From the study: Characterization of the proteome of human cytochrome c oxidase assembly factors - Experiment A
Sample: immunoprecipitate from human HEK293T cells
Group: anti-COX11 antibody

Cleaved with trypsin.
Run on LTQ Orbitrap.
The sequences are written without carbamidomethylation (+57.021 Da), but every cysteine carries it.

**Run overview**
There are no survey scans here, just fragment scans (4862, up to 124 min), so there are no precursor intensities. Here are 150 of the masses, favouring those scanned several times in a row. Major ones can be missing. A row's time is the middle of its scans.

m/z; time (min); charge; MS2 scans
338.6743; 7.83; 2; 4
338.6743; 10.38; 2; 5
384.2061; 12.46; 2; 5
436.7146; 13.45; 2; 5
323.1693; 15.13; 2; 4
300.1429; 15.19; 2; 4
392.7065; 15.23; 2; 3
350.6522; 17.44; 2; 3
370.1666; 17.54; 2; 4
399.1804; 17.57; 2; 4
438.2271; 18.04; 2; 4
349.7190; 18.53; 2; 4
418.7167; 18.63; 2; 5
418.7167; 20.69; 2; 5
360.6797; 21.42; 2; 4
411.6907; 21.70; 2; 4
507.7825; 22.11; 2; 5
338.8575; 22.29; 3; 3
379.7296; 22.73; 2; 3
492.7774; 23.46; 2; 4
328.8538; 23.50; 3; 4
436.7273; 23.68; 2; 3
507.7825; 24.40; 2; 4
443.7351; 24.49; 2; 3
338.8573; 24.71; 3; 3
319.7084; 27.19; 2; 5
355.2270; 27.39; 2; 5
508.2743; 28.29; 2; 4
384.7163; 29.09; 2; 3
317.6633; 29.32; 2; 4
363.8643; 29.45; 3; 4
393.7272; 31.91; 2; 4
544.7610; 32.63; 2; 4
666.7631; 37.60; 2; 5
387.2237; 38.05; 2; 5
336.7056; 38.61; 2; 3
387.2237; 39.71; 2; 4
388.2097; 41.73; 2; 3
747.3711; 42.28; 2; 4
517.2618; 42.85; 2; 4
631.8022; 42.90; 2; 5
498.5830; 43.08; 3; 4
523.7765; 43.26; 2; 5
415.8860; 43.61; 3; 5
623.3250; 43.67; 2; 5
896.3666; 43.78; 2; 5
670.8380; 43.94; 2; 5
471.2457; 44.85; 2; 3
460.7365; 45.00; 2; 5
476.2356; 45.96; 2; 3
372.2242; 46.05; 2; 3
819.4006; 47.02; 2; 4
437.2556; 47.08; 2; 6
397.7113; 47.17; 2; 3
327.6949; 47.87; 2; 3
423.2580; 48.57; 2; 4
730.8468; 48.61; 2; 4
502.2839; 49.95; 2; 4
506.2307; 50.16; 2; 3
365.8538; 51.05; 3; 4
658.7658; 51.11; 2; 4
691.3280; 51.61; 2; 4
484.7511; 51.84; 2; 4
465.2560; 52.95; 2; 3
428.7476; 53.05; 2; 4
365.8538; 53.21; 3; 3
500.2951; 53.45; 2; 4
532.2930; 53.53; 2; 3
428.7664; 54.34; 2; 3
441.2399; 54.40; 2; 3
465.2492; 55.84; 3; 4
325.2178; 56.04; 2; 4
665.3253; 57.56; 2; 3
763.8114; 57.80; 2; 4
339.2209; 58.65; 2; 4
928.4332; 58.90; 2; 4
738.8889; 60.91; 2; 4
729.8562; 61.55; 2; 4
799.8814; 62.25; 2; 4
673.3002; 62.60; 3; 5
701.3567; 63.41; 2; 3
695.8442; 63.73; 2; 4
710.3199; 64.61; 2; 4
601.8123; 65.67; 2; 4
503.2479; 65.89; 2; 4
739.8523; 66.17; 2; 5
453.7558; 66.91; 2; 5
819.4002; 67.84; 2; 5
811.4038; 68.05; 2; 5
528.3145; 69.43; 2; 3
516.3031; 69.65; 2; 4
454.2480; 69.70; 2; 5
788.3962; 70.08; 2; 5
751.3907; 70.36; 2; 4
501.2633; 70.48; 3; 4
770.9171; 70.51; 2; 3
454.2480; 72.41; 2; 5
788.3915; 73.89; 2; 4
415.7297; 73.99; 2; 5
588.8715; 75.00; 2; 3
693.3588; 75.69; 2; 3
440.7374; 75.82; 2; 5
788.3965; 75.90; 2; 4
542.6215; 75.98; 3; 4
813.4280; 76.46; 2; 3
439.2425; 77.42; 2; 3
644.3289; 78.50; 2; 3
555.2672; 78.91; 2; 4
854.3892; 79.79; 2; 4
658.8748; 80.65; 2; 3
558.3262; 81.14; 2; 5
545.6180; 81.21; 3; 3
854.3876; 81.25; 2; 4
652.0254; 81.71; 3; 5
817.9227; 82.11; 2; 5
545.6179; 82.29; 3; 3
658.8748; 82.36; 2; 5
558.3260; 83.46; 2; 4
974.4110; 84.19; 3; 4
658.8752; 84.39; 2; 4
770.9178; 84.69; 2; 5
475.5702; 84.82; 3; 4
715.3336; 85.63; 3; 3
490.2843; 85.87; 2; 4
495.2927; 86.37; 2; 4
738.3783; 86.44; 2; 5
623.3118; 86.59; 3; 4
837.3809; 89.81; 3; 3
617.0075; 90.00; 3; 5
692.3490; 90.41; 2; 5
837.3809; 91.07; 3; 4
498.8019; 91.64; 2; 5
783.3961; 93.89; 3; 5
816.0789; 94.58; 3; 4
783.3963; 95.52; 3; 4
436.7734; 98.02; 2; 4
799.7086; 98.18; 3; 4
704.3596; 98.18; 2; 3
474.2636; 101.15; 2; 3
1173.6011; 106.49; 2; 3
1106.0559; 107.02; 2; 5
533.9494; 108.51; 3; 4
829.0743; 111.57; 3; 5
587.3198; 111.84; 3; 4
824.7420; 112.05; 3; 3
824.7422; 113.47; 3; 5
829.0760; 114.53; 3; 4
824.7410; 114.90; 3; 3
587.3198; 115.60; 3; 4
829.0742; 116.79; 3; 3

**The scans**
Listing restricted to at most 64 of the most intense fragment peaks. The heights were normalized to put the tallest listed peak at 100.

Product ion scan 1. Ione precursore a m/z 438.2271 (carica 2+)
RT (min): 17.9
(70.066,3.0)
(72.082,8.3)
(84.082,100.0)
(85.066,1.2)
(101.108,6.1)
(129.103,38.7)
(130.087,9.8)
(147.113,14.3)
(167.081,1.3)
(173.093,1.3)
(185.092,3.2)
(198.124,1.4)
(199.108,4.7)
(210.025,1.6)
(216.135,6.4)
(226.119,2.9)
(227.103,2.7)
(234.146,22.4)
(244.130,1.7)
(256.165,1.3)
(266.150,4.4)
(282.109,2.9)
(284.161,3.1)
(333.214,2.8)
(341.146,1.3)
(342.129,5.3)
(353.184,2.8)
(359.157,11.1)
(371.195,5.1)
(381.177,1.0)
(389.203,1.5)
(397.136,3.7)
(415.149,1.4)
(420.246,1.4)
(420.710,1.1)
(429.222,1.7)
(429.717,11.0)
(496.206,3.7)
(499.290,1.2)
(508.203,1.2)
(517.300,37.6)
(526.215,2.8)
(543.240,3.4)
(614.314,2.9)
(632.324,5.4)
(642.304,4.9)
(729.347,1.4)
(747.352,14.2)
Possible identities:
1. KDDPSVSK, probability 0.99
Source protein: Immunoglobulin G-binding protein A (spa, P38507, Staphylococcus aureus), a common contaminant
Peaks accounted for:
imm P: 70.066
imm V: 72.082
imm K-NH3: 84.082
a1: 101.108
y1-H2O: 129.103
y1-NH3: 130.087
y1: 147.113
int PS-H2O: 167.081
int PS: 185.092
a2: 216.135
b2-H2O: 226.119
b2-NH3: 227.103
y2: 234.146
b2: 244.130
int PSV-H2O: 266.150
int PSV: 284.161
y3: 333.214
b3-H2O: 341.146
b3-NH3: 342.129
b3: 359.157
int PSVS: 371.195
int DDPS: 415.149
y4: 420.246
precursor-H2O^2+: 429.222
precursor-NH3^2+: 429.717
y5-H2O: 499.290
y5: 517.300
b5-NH3: 526.215
b5: 543.240
y6-H2O: 614.314
y6: 632.324
b6: 642.304
b7: 729.347
y7: 747.352

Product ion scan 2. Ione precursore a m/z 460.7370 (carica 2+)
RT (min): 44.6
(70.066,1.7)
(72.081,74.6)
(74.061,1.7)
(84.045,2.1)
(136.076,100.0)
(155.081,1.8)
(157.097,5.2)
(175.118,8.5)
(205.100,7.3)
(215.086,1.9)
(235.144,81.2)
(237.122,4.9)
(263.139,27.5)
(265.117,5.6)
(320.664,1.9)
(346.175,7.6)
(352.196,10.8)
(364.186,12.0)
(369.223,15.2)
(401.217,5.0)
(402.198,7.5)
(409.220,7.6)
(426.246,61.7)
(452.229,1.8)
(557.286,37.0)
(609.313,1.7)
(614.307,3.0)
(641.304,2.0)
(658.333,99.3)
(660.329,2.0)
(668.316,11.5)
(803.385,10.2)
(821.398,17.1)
Possible identities:
1. VYTMGPPR, probability 0.99
Peaks accounted for:
imm P: 70.066
imm V: 72.081
imm T: 74.061
imm Y: 136.076
int GP: 155.081
y1: 175.118
a2: 235.144
int YT-CO: 237.122
b2: 263.139
int YT: 265.117
y6-H2O^2+: 320.664
b3-H2O: 346.175
y3-NH3: 352.196
b3: 364.186
y3: 369.223
y7-H2O^2+: 402.198
y4-NH3: 409.220
y4: 426.246
y5: 557.286
y6-NH3: 641.304
y6: 658.333
y7-H2O: 803.385
y7: 821.398

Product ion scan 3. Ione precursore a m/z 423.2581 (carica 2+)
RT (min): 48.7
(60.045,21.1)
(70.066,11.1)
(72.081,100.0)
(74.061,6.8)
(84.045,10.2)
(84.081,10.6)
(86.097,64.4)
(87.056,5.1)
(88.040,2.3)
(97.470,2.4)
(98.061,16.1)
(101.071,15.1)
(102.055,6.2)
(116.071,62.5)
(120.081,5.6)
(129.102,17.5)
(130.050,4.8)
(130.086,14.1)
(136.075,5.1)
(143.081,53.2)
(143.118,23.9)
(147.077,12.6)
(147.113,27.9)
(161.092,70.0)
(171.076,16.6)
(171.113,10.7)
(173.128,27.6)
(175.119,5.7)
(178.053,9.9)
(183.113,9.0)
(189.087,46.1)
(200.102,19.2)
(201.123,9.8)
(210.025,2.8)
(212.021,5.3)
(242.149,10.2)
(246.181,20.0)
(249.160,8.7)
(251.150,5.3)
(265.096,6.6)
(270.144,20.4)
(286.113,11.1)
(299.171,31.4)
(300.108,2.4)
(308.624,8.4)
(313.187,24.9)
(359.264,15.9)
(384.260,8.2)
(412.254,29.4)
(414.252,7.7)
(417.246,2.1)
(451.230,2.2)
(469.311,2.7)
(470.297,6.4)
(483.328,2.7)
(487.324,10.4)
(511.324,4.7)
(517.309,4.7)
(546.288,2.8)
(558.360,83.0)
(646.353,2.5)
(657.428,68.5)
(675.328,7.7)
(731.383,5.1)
Possible identities:
1. STVAQLVK, probability 0.99
Source protein: ATP synthase F(1) complex subunit alpha, mitochondrial (ATP5F1A, P25705)
Peaks accounted for:
a1: 60.045
imm V: 72.081
imm T: 74.061
imm Q-NH3: 84.045
imm K-NH3: 84.081
imm L/I: 86.097
imm Q: 101.071
y1-H2O: 129.102
y1-NH3: 130.086
int VA-CO: 143.118
y1: 147.113
a2: 161.092
b2-H2O: 171.076
int VA: 171.113
int TV-CO: 173.128
int TV-H2O: 183.113
b2: 189.087
int AQ: 200.102
int TV: 201.123
int QL: 242.149
y2: 246.181
b3-H2O: 270.144
int VAQ: 299.171
int AQL: 313.187
y3: 359.264
int VAQL: 412.254
precursor-H2O^2+: 414.252
y4-H2O: 469.311
y4-NH3: 470.297
y4: 487.324
y5: 558.360
y6: 657.428

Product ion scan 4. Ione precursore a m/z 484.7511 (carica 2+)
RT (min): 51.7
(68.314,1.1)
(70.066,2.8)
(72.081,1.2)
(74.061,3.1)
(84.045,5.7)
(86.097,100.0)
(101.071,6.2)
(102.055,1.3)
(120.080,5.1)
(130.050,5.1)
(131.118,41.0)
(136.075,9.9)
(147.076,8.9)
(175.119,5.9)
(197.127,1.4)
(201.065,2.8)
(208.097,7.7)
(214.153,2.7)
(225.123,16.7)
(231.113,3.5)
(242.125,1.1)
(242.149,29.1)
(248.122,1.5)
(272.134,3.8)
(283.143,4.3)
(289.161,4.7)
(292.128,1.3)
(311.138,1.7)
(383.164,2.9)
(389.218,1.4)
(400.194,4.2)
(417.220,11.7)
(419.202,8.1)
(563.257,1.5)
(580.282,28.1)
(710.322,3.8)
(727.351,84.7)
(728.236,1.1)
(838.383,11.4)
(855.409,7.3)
Possible identities:
1. LQFYQNR, probability 0.99
Source protein: Keratin, type II cuticular Hb3 (KRT83, P78385) (or a close relative), a common contaminant
Peaks accounted for:
imm Q-NH3: 84.045
imm L/I: 86.097
imm Q: 101.071
imm F: 120.080
imm Y: 136.075
y1: 175.119
a2: 214.153
b2-NH3: 225.123
b2: 242.149
y2-NH3: 272.134
int FY-CO: 283.143
y2: 289.161
int YQ: 292.128
int FY: 311.138
b3: 389.218
y3-NH3: 400.194
y3: 417.220
y4-NH3: 563.257
y4: 580.282
y5-NH3: 710.322
y5: 727.351
y6-NH3: 838.383
y6: 855.409

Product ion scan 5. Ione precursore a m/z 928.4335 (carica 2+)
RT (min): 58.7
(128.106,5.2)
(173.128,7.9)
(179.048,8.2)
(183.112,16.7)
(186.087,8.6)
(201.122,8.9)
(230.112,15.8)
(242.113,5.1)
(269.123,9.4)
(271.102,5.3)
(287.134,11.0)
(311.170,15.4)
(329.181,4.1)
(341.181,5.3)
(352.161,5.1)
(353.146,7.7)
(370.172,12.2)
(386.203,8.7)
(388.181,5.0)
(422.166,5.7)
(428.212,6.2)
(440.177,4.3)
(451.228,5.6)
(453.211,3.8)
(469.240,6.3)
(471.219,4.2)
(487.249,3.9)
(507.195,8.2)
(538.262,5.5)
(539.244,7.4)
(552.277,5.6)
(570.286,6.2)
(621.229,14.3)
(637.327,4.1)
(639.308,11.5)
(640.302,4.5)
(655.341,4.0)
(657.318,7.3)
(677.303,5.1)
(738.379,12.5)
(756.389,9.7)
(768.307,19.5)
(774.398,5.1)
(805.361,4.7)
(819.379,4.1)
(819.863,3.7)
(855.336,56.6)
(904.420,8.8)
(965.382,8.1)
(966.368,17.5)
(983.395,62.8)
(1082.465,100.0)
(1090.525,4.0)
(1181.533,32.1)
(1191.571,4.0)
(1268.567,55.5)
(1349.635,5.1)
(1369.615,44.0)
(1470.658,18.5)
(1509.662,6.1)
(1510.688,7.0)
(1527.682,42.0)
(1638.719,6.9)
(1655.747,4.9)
Possible identities:
1. VTQGTTSVVQSFNRGDC, probability 0.99
Peaks accounted for:
a2: 173.128
y1: 179.048
b2-H2O: 183.112
int QG: 186.087
b2: 201.122
int TQ: 230.112
int TQG-H2O: 269.123
int TQG: 287.134
b3-H2O: 311.170
b3: 329.181
b4: 386.203
int TQGT: 388.181
b5-H2O: 469.240
b5: 487.249
y4: 507.195
b6-H2O: 570.286
b7-H2O: 657.318
b8-H2O: 756.389
y6: 768.307
b8: 774.398
y15-NH3^2+: 819.863
y7: 855.336
y8-H2O: 965.382
y8-NH3: 966.368
y8: 983.395
y9: 1082.465
y10: 1181.533
y11: 1268.567
y12: 1369.615
y13: 1470.658
y14-H2O: 1509.662
y14: 1527.682
y15-NH3: 1638.719
y15: 1655.747

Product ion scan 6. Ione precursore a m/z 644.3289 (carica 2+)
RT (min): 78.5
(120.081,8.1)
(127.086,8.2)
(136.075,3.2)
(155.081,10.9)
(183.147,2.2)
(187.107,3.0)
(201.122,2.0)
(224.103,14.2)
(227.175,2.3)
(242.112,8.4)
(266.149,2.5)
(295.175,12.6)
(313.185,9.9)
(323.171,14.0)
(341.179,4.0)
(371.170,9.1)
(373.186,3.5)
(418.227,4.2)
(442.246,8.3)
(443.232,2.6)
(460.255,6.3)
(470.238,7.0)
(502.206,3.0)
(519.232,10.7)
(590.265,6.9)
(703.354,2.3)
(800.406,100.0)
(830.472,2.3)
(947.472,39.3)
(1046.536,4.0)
Possible identities:
1. GPSVFPLAPCSR, probability 0.99
Source protein: Immunoglobulin heavy constant gamma 3 (IGHG3, P01860) (or a close relative)
Peaks accounted for:
imm F: 120.081
a2: 127.086
b2: 155.081
int SV: 187.107
b3-H2O: 224.103
b3: 242.112
a4: 313.185
b4-H2O: 323.171
b4: 341.179
b5-H2O: 470.238
y4-NH3: 502.206
y4: 519.232
y5: 590.265
y6: 703.354
y7: 800.406
y8: 947.472
y9: 1046.536

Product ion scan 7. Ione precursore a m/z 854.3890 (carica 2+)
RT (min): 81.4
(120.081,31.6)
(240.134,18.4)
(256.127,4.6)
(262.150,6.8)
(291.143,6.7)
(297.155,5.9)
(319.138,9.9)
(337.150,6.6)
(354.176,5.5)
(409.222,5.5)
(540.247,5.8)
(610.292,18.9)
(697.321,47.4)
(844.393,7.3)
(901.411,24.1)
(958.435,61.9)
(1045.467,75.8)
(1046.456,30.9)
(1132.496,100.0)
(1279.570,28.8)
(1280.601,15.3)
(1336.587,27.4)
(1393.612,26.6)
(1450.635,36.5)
Possible identities:
1. GSLGGGFSSGGFSGGSFSR, probability 0.99
Source protein: Keratin, type I cytoskeletal 10 (KRT10, P13645) (or a close relative), a common contaminant
Peaks accounted for:
imm F: 120.081
b3-H2O: 240.134
y2: 262.150
b4-H2O: 297.155
int GGGF: 319.138
b5-H2O: 354.176
y3: 409.222
y6: 610.292
y7: 697.321
y8: 844.393
y9: 901.411
y10: 958.435
y11: 1045.467
y12: 1132.496
y13: 1279.570
y14: 1336.587
y15: 1393.612
y16: 1450.635

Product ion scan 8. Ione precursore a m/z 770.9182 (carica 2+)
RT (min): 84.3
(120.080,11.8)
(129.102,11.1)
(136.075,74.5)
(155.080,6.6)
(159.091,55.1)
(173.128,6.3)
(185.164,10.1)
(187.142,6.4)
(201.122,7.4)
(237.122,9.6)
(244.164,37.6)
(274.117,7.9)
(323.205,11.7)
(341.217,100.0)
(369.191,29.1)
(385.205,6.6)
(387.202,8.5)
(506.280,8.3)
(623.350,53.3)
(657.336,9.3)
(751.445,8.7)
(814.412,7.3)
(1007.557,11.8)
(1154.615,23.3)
Possible identities:
1. LSWFQQKPGQPPK, probability 0.99
Peaks accounted for:
imm F: 120.080
y1-H2O: 129.102
int PG: 155.080
imm W: 159.091
a2: 173.128
b2: 201.122
y2: 244.164
int SW: 274.117
y3-H2O: 323.205
y3: 341.217
b3-H2O: 369.191
b3: 387.202
y6: 623.350
y7: 751.445
y9: 1007.557
y10: 1154.615

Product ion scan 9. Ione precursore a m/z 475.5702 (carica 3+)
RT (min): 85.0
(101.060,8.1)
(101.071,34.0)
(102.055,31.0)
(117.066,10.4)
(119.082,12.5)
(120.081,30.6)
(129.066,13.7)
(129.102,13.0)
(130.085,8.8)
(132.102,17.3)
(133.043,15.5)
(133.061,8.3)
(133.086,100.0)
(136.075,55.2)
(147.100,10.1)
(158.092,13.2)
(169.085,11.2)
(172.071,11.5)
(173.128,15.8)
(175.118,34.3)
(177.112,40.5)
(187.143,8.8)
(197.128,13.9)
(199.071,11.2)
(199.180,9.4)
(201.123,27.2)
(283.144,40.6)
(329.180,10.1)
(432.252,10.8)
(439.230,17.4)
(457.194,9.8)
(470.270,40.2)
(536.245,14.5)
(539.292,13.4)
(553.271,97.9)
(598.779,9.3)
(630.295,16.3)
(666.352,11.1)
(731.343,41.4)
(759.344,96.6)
Possible identities:
1. ARLECEINTYR, probability 0.99
Peaks accounted for:
imm E: 102.055
imm C(cam): 133.043
imm Y: 136.075
y1-NH3: 158.092
y1: 175.118
int INT: 329.180
y3: 439.230
b4: 470.270
y4-NH3: 536.245
y4: 553.271
b5: 630.295
y5: 666.352
a6: 731.343
b6: 759.344

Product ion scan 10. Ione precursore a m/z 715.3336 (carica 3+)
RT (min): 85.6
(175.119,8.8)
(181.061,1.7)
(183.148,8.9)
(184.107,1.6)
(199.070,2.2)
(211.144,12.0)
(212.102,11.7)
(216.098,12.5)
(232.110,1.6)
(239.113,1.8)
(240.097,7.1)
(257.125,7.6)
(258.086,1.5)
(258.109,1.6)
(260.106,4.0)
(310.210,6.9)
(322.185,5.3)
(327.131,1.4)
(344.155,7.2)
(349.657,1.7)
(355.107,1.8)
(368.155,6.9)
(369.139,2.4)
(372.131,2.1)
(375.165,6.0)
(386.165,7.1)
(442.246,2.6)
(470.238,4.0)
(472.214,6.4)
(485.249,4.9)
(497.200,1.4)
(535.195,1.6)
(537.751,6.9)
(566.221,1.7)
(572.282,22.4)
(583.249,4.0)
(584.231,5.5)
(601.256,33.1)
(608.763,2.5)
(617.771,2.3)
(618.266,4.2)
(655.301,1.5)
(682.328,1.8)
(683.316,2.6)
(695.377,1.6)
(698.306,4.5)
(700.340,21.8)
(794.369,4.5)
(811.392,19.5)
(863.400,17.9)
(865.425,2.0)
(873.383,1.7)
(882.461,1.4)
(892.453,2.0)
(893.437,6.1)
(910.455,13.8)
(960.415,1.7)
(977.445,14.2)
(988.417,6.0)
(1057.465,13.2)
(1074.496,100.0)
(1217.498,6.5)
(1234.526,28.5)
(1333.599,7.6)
Possible identities:
1. SQQQEPLVCPNYQSYFR, probability 0.99
Peaks accounted for:
y1: 175.119
int PL-CO: 183.148
int PN-CO: 184.107
b2-NH3: 199.070
int PL: 211.144
int PN: 212.102
b2: 216.098
int VC-CO: 232.110
int QE-H2O: 240.097
int QQ: 257.125
int QE: 258.109
int VC: 260.106
int PLV: 310.210
y2: 322.185
b3-NH3: 327.131
b3: 344.155
int QQE-H2O: 368.155
int CPN: 372.131
int PNY: 375.165
int QQE: 386.165
b4: 472.214
y3: 485.249
int CPNY: 535.195
y8^2+: 537.751
y4: 572.282
b5-H2O: 583.249
b5-NH3: 584.231
b5: 601.256
y9-H2O^2+: 608.763
y9^2+: 617.771
y5-H2O: 682.328
y5-NH3: 683.316
b6: 698.306
y5: 700.340
b7-NH3: 794.369
b7: 811.392
y6: 863.400
a8: 882.461
b8-H2O: 892.453
b8-NH3: 893.437
b8: 910.455
y7-NH3: 960.415
y7: 977.445
y8-NH3: 1057.465
y8: 1074.496
y9-NH3: 1217.498
y9: 1234.526
y10: 1333.599

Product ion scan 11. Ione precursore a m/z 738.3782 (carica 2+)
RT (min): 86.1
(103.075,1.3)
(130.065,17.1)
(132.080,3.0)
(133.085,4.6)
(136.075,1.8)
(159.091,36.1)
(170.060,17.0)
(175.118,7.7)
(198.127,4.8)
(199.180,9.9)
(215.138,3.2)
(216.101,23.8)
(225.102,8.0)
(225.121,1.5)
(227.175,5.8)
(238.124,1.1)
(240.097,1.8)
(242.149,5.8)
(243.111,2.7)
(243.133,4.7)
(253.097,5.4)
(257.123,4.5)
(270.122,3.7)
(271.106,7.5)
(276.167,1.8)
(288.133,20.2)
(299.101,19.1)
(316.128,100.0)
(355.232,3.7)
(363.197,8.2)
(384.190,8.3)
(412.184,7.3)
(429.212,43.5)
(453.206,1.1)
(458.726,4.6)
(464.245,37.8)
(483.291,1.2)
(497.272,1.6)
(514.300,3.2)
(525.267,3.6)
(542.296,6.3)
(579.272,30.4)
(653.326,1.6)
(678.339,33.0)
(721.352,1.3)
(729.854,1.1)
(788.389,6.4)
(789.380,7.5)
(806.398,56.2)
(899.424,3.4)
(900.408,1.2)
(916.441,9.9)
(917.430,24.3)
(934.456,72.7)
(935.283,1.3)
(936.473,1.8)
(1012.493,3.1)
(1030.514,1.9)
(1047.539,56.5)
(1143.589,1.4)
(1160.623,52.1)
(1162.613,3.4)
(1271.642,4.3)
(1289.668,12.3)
Possible identities:
1. WELLQQVDTSTR, probability 0.99
Source protein: Keratin, type II cytoskeletal 1 (KRT1, P04264) (or a close relative), a common contaminant
Peaks accounted for:
imm W: 159.091
y1: 175.118
int LL-CO: 199.180
int EL-CO: 215.138
int EL-H2O: 225.121
int LL: 227.175
int LQ: 242.149
int EL: 243.133
int QQ: 257.123
y2: 276.167
a2: 288.133
b2: 316.128
int LLQ: 355.232
y3: 363.197
b3: 429.212
y8-H2O^2+: 458.726
y4: 464.245
int LLQQ: 483.291
a4: 514.300
b4: 542.296
y5: 579.272
b5-NH3: 653.326
y6: 678.339
y7-H2O: 788.389
y7: 806.398
y8-H2O: 916.441
y8-NH3: 917.430
y8: 934.456
y9-NH3: 1030.514
y9: 1047.539
y10-NH3: 1143.589
y10: 1160.623
y11: 1289.668

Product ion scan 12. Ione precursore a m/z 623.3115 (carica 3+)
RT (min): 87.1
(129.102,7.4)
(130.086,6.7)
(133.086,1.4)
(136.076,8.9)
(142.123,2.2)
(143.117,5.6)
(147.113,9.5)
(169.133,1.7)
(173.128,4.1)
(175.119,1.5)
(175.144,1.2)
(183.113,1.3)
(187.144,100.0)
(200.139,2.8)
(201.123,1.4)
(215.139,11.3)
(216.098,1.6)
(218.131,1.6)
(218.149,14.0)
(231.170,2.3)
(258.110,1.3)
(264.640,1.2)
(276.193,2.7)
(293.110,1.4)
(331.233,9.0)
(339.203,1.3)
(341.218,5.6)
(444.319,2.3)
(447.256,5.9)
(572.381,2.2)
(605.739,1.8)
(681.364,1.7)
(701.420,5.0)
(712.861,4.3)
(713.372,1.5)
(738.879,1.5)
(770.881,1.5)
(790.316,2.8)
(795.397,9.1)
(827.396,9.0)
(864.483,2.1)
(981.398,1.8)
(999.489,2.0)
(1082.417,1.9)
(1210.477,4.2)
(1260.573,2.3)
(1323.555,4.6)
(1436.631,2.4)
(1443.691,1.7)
Possible identities:
1. TLNDM(ox)RQEYEQLIAK, probability 0.99
Source protein: Keratin, type I cytoskeletal 9 (KRT9, P35527) (or a close relative), a common contaminant
Peaks accounted for:
y1-H2O: 129.102
y1-NH3: 130.086
imm Y: 136.076
y1: 147.113
a2: 187.144
y2-H2O: 200.139
y2-NH3: 201.123
b2: 215.139
y2: 218.149
int QE: 258.110
y3: 331.233
y4: 444.319
y5: 572.381
y6: 701.420
y11^2+: 712.861
y13-CH4SO^2+: 795.397
y13^2+: 827.396
y7: 864.483

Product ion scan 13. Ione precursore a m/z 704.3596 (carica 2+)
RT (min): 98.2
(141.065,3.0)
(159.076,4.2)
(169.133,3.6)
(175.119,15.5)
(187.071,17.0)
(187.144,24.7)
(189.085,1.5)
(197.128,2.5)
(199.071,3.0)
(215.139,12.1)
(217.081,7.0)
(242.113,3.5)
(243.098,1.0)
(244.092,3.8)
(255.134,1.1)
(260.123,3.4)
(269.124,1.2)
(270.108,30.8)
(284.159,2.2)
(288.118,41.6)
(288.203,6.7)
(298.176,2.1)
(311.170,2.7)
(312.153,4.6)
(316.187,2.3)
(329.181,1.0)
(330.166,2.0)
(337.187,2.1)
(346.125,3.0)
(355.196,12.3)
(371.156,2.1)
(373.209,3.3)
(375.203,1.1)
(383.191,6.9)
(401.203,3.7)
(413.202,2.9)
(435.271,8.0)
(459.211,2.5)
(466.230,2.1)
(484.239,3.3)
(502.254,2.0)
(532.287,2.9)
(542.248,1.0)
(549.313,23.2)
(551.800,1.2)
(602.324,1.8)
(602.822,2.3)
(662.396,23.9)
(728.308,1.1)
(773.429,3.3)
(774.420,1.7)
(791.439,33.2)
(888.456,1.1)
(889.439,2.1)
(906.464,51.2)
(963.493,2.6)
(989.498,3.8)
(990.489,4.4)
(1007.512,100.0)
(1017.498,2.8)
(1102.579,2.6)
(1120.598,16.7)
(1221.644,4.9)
Possible identities:
1. ADTLTDEINFLR, probability 0.99
Source protein: Keratin, type II cytoskeletal 6A (KRT6A, P02538) (or a close relative), a common contaminant
Peaks accounted for:
a2: 159.076
y1: 175.119
b2: 187.071
int TL-CO: 187.144
int DT-CO: 189.085
int TL-H2O: 197.128
int DT-H2O: 199.071
int TL: 215.139
int DT: 217.081
a3: 260.123
b3-H2O: 270.108
b3: 288.118
y2: 288.203
int TLT-H2O: 298.176
int DTL-H2O: 312.153
int TLT: 316.187
int DTL: 330.166
int TDE: 346.125
a4: 373.209
int INF: 375.203
b4-H2O: 383.191
b4: 401.203
y3: 435.271
int LTDE: 459.211
b5-H2O: 484.239
b5: 502.254
y4-NH3: 532.287
y4: 549.313
y9-H2O^2+: 551.800
y10-H2O^2+: 602.324
y10-H2O^2+ M+1: 602.822
y5: 662.396
b7-H2O: 728.308
y6-H2O: 773.429
y6-NH3: 774.420
y6: 791.439
y7-H2O: 888.456
y7-NH3: 889.439
y7: 906.464
y8-H2O: 989.498
y8-NH3: 990.489
y8: 1007.512
y9-H2O: 1102.579
y9: 1120.598
y10: 1221.644

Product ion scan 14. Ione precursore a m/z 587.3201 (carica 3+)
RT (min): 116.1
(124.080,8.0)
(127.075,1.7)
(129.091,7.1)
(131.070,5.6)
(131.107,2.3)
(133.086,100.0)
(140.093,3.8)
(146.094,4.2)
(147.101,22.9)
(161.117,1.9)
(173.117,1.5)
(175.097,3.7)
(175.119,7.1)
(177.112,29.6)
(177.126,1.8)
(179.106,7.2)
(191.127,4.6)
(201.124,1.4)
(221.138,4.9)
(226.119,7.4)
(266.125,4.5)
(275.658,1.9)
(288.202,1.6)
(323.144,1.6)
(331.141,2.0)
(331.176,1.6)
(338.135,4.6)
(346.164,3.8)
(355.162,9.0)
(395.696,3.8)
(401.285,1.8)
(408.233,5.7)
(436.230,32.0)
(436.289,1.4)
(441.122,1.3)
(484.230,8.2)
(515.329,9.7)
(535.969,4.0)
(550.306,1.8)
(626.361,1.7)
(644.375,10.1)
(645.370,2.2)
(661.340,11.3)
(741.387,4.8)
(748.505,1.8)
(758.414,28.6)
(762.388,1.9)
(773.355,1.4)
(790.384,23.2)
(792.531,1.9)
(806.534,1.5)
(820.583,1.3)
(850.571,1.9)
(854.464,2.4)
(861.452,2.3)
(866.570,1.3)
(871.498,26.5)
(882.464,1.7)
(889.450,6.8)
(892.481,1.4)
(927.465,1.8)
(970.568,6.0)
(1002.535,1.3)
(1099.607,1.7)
Possible identities:
1. HQGLPQEVLNENLLR, probability 0.99
Source protein: Alpha-S1-casein (CSN1S1, P02662, Bos taurus), a common contaminant
Peaks accounted for:
y1: 175.119
int PQ: 226.119
b2: 266.125
y2: 288.202
b3: 323.144
b6^2+: 331.176
int PQE: 355.162
b7^2+: 395.696
y3: 401.285
a4: 408.233
b4: 436.230
y4: 515.329
y9^2+: 550.306
y5-H2O: 626.361
y5: 644.375
b6: 661.340
y6-NH3: 741.387
y6: 758.414
a7: 762.388
b7-NH3: 773.355
b7: 790.384
y7-NH3: 854.464
a8: 861.452
y7: 871.498
b8: 889.450
y8: 970.568
b9: 1002.535
y9: 1099.607

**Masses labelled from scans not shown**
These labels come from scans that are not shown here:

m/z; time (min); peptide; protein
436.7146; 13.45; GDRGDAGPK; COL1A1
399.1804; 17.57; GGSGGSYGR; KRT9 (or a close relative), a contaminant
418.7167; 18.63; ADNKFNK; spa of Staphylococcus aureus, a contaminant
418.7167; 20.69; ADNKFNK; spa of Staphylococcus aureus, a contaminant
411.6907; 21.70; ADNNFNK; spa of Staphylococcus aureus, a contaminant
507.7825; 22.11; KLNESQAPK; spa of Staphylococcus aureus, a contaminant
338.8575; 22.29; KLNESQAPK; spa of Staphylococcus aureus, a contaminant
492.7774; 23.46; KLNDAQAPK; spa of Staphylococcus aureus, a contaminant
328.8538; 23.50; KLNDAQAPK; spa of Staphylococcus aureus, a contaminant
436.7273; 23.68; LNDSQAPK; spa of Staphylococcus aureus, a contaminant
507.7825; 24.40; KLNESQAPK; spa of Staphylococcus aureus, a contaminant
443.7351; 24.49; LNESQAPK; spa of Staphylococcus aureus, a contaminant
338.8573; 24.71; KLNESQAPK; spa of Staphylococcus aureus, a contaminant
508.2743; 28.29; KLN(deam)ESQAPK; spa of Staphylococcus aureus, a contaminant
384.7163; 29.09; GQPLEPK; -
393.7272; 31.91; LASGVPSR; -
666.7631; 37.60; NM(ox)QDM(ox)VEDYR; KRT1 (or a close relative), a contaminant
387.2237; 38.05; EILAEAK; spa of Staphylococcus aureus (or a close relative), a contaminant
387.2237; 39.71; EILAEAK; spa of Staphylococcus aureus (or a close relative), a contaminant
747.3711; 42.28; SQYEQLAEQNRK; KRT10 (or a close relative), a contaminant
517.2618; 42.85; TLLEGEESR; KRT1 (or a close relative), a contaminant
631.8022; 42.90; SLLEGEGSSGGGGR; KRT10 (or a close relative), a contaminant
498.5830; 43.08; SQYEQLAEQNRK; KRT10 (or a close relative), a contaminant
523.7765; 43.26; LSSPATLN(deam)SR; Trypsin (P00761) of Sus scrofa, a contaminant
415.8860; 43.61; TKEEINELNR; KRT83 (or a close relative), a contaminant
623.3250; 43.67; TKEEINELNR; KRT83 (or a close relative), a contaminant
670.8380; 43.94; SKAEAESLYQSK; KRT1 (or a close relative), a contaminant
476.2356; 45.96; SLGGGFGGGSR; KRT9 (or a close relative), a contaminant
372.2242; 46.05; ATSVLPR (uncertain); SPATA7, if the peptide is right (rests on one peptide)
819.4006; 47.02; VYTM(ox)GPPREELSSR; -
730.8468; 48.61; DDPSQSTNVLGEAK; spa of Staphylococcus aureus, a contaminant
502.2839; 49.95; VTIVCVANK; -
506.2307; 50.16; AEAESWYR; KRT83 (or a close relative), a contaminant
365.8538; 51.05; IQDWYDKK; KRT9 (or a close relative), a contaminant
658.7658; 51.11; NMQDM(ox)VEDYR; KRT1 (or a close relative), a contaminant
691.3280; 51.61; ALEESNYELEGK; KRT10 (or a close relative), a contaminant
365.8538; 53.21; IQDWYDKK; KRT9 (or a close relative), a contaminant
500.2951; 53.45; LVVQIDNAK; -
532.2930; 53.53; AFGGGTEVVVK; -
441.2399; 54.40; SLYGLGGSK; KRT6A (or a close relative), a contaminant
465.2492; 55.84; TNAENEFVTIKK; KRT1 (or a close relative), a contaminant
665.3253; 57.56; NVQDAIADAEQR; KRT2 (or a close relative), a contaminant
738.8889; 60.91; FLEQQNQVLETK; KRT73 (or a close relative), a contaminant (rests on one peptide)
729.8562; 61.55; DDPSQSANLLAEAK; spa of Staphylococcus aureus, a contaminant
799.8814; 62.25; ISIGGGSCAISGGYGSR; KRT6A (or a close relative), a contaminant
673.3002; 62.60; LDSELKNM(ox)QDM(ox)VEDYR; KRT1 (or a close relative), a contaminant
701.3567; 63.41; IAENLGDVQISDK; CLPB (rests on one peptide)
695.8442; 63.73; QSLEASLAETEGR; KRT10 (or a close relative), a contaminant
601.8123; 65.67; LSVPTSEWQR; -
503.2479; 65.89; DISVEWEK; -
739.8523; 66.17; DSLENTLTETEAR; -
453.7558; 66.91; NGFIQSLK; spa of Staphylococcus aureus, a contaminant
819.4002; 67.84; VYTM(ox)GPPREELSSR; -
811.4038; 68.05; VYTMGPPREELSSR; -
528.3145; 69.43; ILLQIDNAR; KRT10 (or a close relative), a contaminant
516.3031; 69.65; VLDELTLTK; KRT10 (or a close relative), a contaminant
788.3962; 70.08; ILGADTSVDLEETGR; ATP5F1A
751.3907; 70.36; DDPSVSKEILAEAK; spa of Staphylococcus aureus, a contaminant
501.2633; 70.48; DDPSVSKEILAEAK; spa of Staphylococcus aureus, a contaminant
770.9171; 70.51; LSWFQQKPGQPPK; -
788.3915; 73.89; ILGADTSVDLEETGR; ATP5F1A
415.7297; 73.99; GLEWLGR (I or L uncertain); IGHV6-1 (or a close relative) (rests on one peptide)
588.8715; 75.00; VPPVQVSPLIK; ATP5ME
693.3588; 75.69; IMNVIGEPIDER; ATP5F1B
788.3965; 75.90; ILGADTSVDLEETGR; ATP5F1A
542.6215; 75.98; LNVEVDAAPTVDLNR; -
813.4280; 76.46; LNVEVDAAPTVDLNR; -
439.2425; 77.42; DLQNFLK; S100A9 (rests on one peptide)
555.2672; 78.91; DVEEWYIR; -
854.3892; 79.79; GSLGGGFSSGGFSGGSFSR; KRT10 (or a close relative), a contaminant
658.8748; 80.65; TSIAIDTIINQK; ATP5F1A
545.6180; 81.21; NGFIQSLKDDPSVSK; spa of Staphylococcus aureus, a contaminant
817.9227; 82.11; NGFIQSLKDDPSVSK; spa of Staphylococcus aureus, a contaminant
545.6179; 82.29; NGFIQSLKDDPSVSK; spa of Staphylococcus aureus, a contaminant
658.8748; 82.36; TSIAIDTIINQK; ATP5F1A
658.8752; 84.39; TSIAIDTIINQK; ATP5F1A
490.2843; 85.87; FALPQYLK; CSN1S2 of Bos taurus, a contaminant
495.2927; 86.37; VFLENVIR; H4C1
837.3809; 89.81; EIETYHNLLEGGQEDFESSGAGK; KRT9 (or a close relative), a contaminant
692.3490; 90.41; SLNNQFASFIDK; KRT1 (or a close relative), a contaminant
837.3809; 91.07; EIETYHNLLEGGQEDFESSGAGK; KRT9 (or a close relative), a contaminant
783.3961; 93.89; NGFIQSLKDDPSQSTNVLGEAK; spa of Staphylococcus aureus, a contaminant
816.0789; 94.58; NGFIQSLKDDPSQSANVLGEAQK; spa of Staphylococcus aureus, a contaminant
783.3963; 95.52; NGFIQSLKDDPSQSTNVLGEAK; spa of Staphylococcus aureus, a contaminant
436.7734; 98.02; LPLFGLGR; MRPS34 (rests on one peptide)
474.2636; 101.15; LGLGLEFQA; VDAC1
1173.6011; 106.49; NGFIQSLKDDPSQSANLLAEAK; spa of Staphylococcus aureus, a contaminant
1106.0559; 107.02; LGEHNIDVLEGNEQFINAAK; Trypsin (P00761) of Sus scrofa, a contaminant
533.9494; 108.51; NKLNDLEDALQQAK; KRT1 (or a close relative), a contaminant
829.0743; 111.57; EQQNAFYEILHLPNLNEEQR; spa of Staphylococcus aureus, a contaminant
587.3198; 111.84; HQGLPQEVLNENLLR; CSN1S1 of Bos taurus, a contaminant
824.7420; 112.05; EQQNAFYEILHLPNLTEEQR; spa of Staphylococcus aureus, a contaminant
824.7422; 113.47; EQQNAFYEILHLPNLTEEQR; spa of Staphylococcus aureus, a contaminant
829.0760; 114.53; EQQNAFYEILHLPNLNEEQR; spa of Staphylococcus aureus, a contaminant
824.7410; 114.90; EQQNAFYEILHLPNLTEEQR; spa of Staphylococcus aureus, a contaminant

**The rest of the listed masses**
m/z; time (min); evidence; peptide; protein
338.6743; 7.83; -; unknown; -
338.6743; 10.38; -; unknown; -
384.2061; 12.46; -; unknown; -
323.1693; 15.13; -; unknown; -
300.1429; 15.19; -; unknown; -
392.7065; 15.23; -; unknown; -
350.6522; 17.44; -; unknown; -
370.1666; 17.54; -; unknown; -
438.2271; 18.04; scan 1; KDDPSVSK; spa of Staphylococcus aureus, a contaminant
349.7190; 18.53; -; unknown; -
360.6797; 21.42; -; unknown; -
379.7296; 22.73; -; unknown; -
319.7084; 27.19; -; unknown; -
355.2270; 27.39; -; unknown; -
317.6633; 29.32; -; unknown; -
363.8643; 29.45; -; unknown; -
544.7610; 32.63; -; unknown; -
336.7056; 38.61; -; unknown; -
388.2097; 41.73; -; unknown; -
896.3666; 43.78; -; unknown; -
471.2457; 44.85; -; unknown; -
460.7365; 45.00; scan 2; VYTMGPPR; -
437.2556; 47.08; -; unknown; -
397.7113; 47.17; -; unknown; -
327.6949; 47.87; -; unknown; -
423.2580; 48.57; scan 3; STVAQLVK; ATP5F1A
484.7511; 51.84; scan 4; LQFYQNR; KRT83 (or a close relative), a contaminant
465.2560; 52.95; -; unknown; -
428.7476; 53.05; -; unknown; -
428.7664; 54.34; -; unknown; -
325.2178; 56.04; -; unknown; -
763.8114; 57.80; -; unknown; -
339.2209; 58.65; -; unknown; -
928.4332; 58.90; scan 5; VTQGTTSVVQSFNRGDC; -
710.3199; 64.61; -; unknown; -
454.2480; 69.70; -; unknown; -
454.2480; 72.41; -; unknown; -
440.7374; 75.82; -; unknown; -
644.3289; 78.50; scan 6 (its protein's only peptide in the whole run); GPSVFPLAPCSR; IGHG3 (or a close relative) (rests on one peptide)
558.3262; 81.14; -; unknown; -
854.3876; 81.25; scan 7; GSLGGGFSSGGFSGGSFSR; KRT10 (or a close relative), a contaminant
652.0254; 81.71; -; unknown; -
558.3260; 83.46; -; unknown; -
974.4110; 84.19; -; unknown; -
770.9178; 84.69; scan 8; LSWFQQKPGQPPK; -
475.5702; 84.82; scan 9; ARLECEINTYR; -
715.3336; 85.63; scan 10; SQQQEPLVCPNYQSYFR; -
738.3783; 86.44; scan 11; WELLQQVDTSTR; KRT1 (or a close relative), a contaminant
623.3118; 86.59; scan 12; TLNDM(ox)RQEYEQLIAK; KRT9 (or a close relative), a contaminant
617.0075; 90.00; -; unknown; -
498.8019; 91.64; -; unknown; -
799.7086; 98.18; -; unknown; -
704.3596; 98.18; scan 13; ADTLTDEINFLR; KRT6A (or a close relative), a contaminant
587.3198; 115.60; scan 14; HQGLPQEVLNENLLR; CSN1S1 of Bos taurus, a contaminant
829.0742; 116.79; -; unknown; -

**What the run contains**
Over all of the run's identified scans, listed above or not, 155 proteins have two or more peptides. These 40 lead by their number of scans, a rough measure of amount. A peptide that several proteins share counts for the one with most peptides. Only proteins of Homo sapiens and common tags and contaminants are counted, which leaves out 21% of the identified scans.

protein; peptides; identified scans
Immunoglobulin G-binding protein A (spa, P38507, Staphylococcus aureus), a common contaminant; 39; 287
Keratin, type II cytoskeletal 1 (KRT1, P04264), a common contaminant; 33; 151
Keratin, type I cytoskeletal 10 (KRT10, P13645), a common contaminant; 29; 112
Trypsin (P00761, Sus scrofa), a common contaminant; 12; 96
Keratin, type I cytoskeletal 9 (KRT9, P35527), a common contaminant; 26; 76
ATP synthase F(1) complex subunit alpha, mitochondrial (ATP5F1A, P25705); 18; 54
Keratin, type II cuticular Hb3 (KRT83, P78385), a common contaminant; 13; 43
Alpha-S1-casein (CSN1S1, P02662, Bos taurus), a common contaminant; 6; 41
Keratin, type II cytoskeletal 2 epidermal (KRT2, P35908), a common contaminant; 15; 34
Keratin, type I cytoskeletal 14 (KRT14, P02533), a common contaminant; 17; 32
Keratin, type II cytoskeletal 6A (KRT6A, P02538), a common contaminant; 13; 32
Keratin, type II cytoskeletal 5 (KRT5, P13647), a common contaminant; 18; 31
Mitochondrial 10-formyltetrahydrofolate dehydrogenase (ALDH1L2, Q3SY69); 17; 21
ATP synthase F(1) complex subunit beta, mitochondrial (ATP5F1B, P06576); 9; 21
60 kDa heat shock protein, mitochondrial (HSPD1, P10809); 15; 18
Keratin, type I cytoskeletal 17 (KRT17, Q04695), a common contaminant; 11; 18
Non-selective voltage-gated ion channel VDAC1 (VDAC1, P21796); 9; 17
Dihydrolipoyllysine-residue acetyltransferase component of pyruvate dehydrogenase complex, mitochondrial (DLAT, P10515); 8; 17
Leucine-rich PPR motif-containing protein, mitochondrial (LRPPRC, P42704); 12; 16
Kappa-casein (CSN3, P02668, Bos taurus), a common contaminant; 5; 15
ATPase family AAA domain-containing protein 3A (ATAD3A, Q9NVI7); 12; 14
Prohibitin 1 (PHB1, P35232); 9; 14
Beta-lactoglobulin (LGB, P02754, Bos taurus), a common contaminant; 10; 13
Prohibitin-2 (PHB2, Q99623); 9; 13
Immunoglobulin gamma-1 heavy chain (P0DOX5) (or a close relative); 5; 13
Stress-70 protein, mitochondrial (HSPA9, P38646); 9; 12
ADP/ATP translocase 2 (SLC25A5, P05141) (or a close relative); 7; 12
Non-selective voltage-gated ion channel VDAC2 (VDAC2, P45880); 6; 12
ATP synthase peripheral stalk subunit OSCP, mitochondrial (ATP5PO, P48047); 7; 11
Alpha-S2-casein (CSN1S2, P02663, Bos taurus), a common contaminant; 4; 11
Desmoplakin (DSP, P15924); 10; 10
NADH-ubiquinone oxidoreductase 75 kDa subunit, mitochondrial (NDUFS1, P28331); 9; 9
MICOS complex subunit MIC60 (IMMT, Q16891); 7; 9
General transcription factor II-I (GTF2I, P78347); 7; 9
Stomatin-like protein 2, mitochondrial (STOML2, Q9UJZ1); 5; 9
Pyruvate dehydrogenase E1 component subunit alpha, somatic form, mitochondrial (PDHA1, P08559); 7; 8
Trifunctional enzyme subunit alpha, mitochondrial (HADHA, P40939); 7; 8
Collagen alpha-1(I) chain (COL1A1, P02452); 5; 8
ATP synthase peripheral stalk subunit d, mitochondrial (ATP5PD, O75947); 5; 8
Cytochrome b-c1 complex subunit 2, mitochondrial (UQCRC2, P22695); 5; 8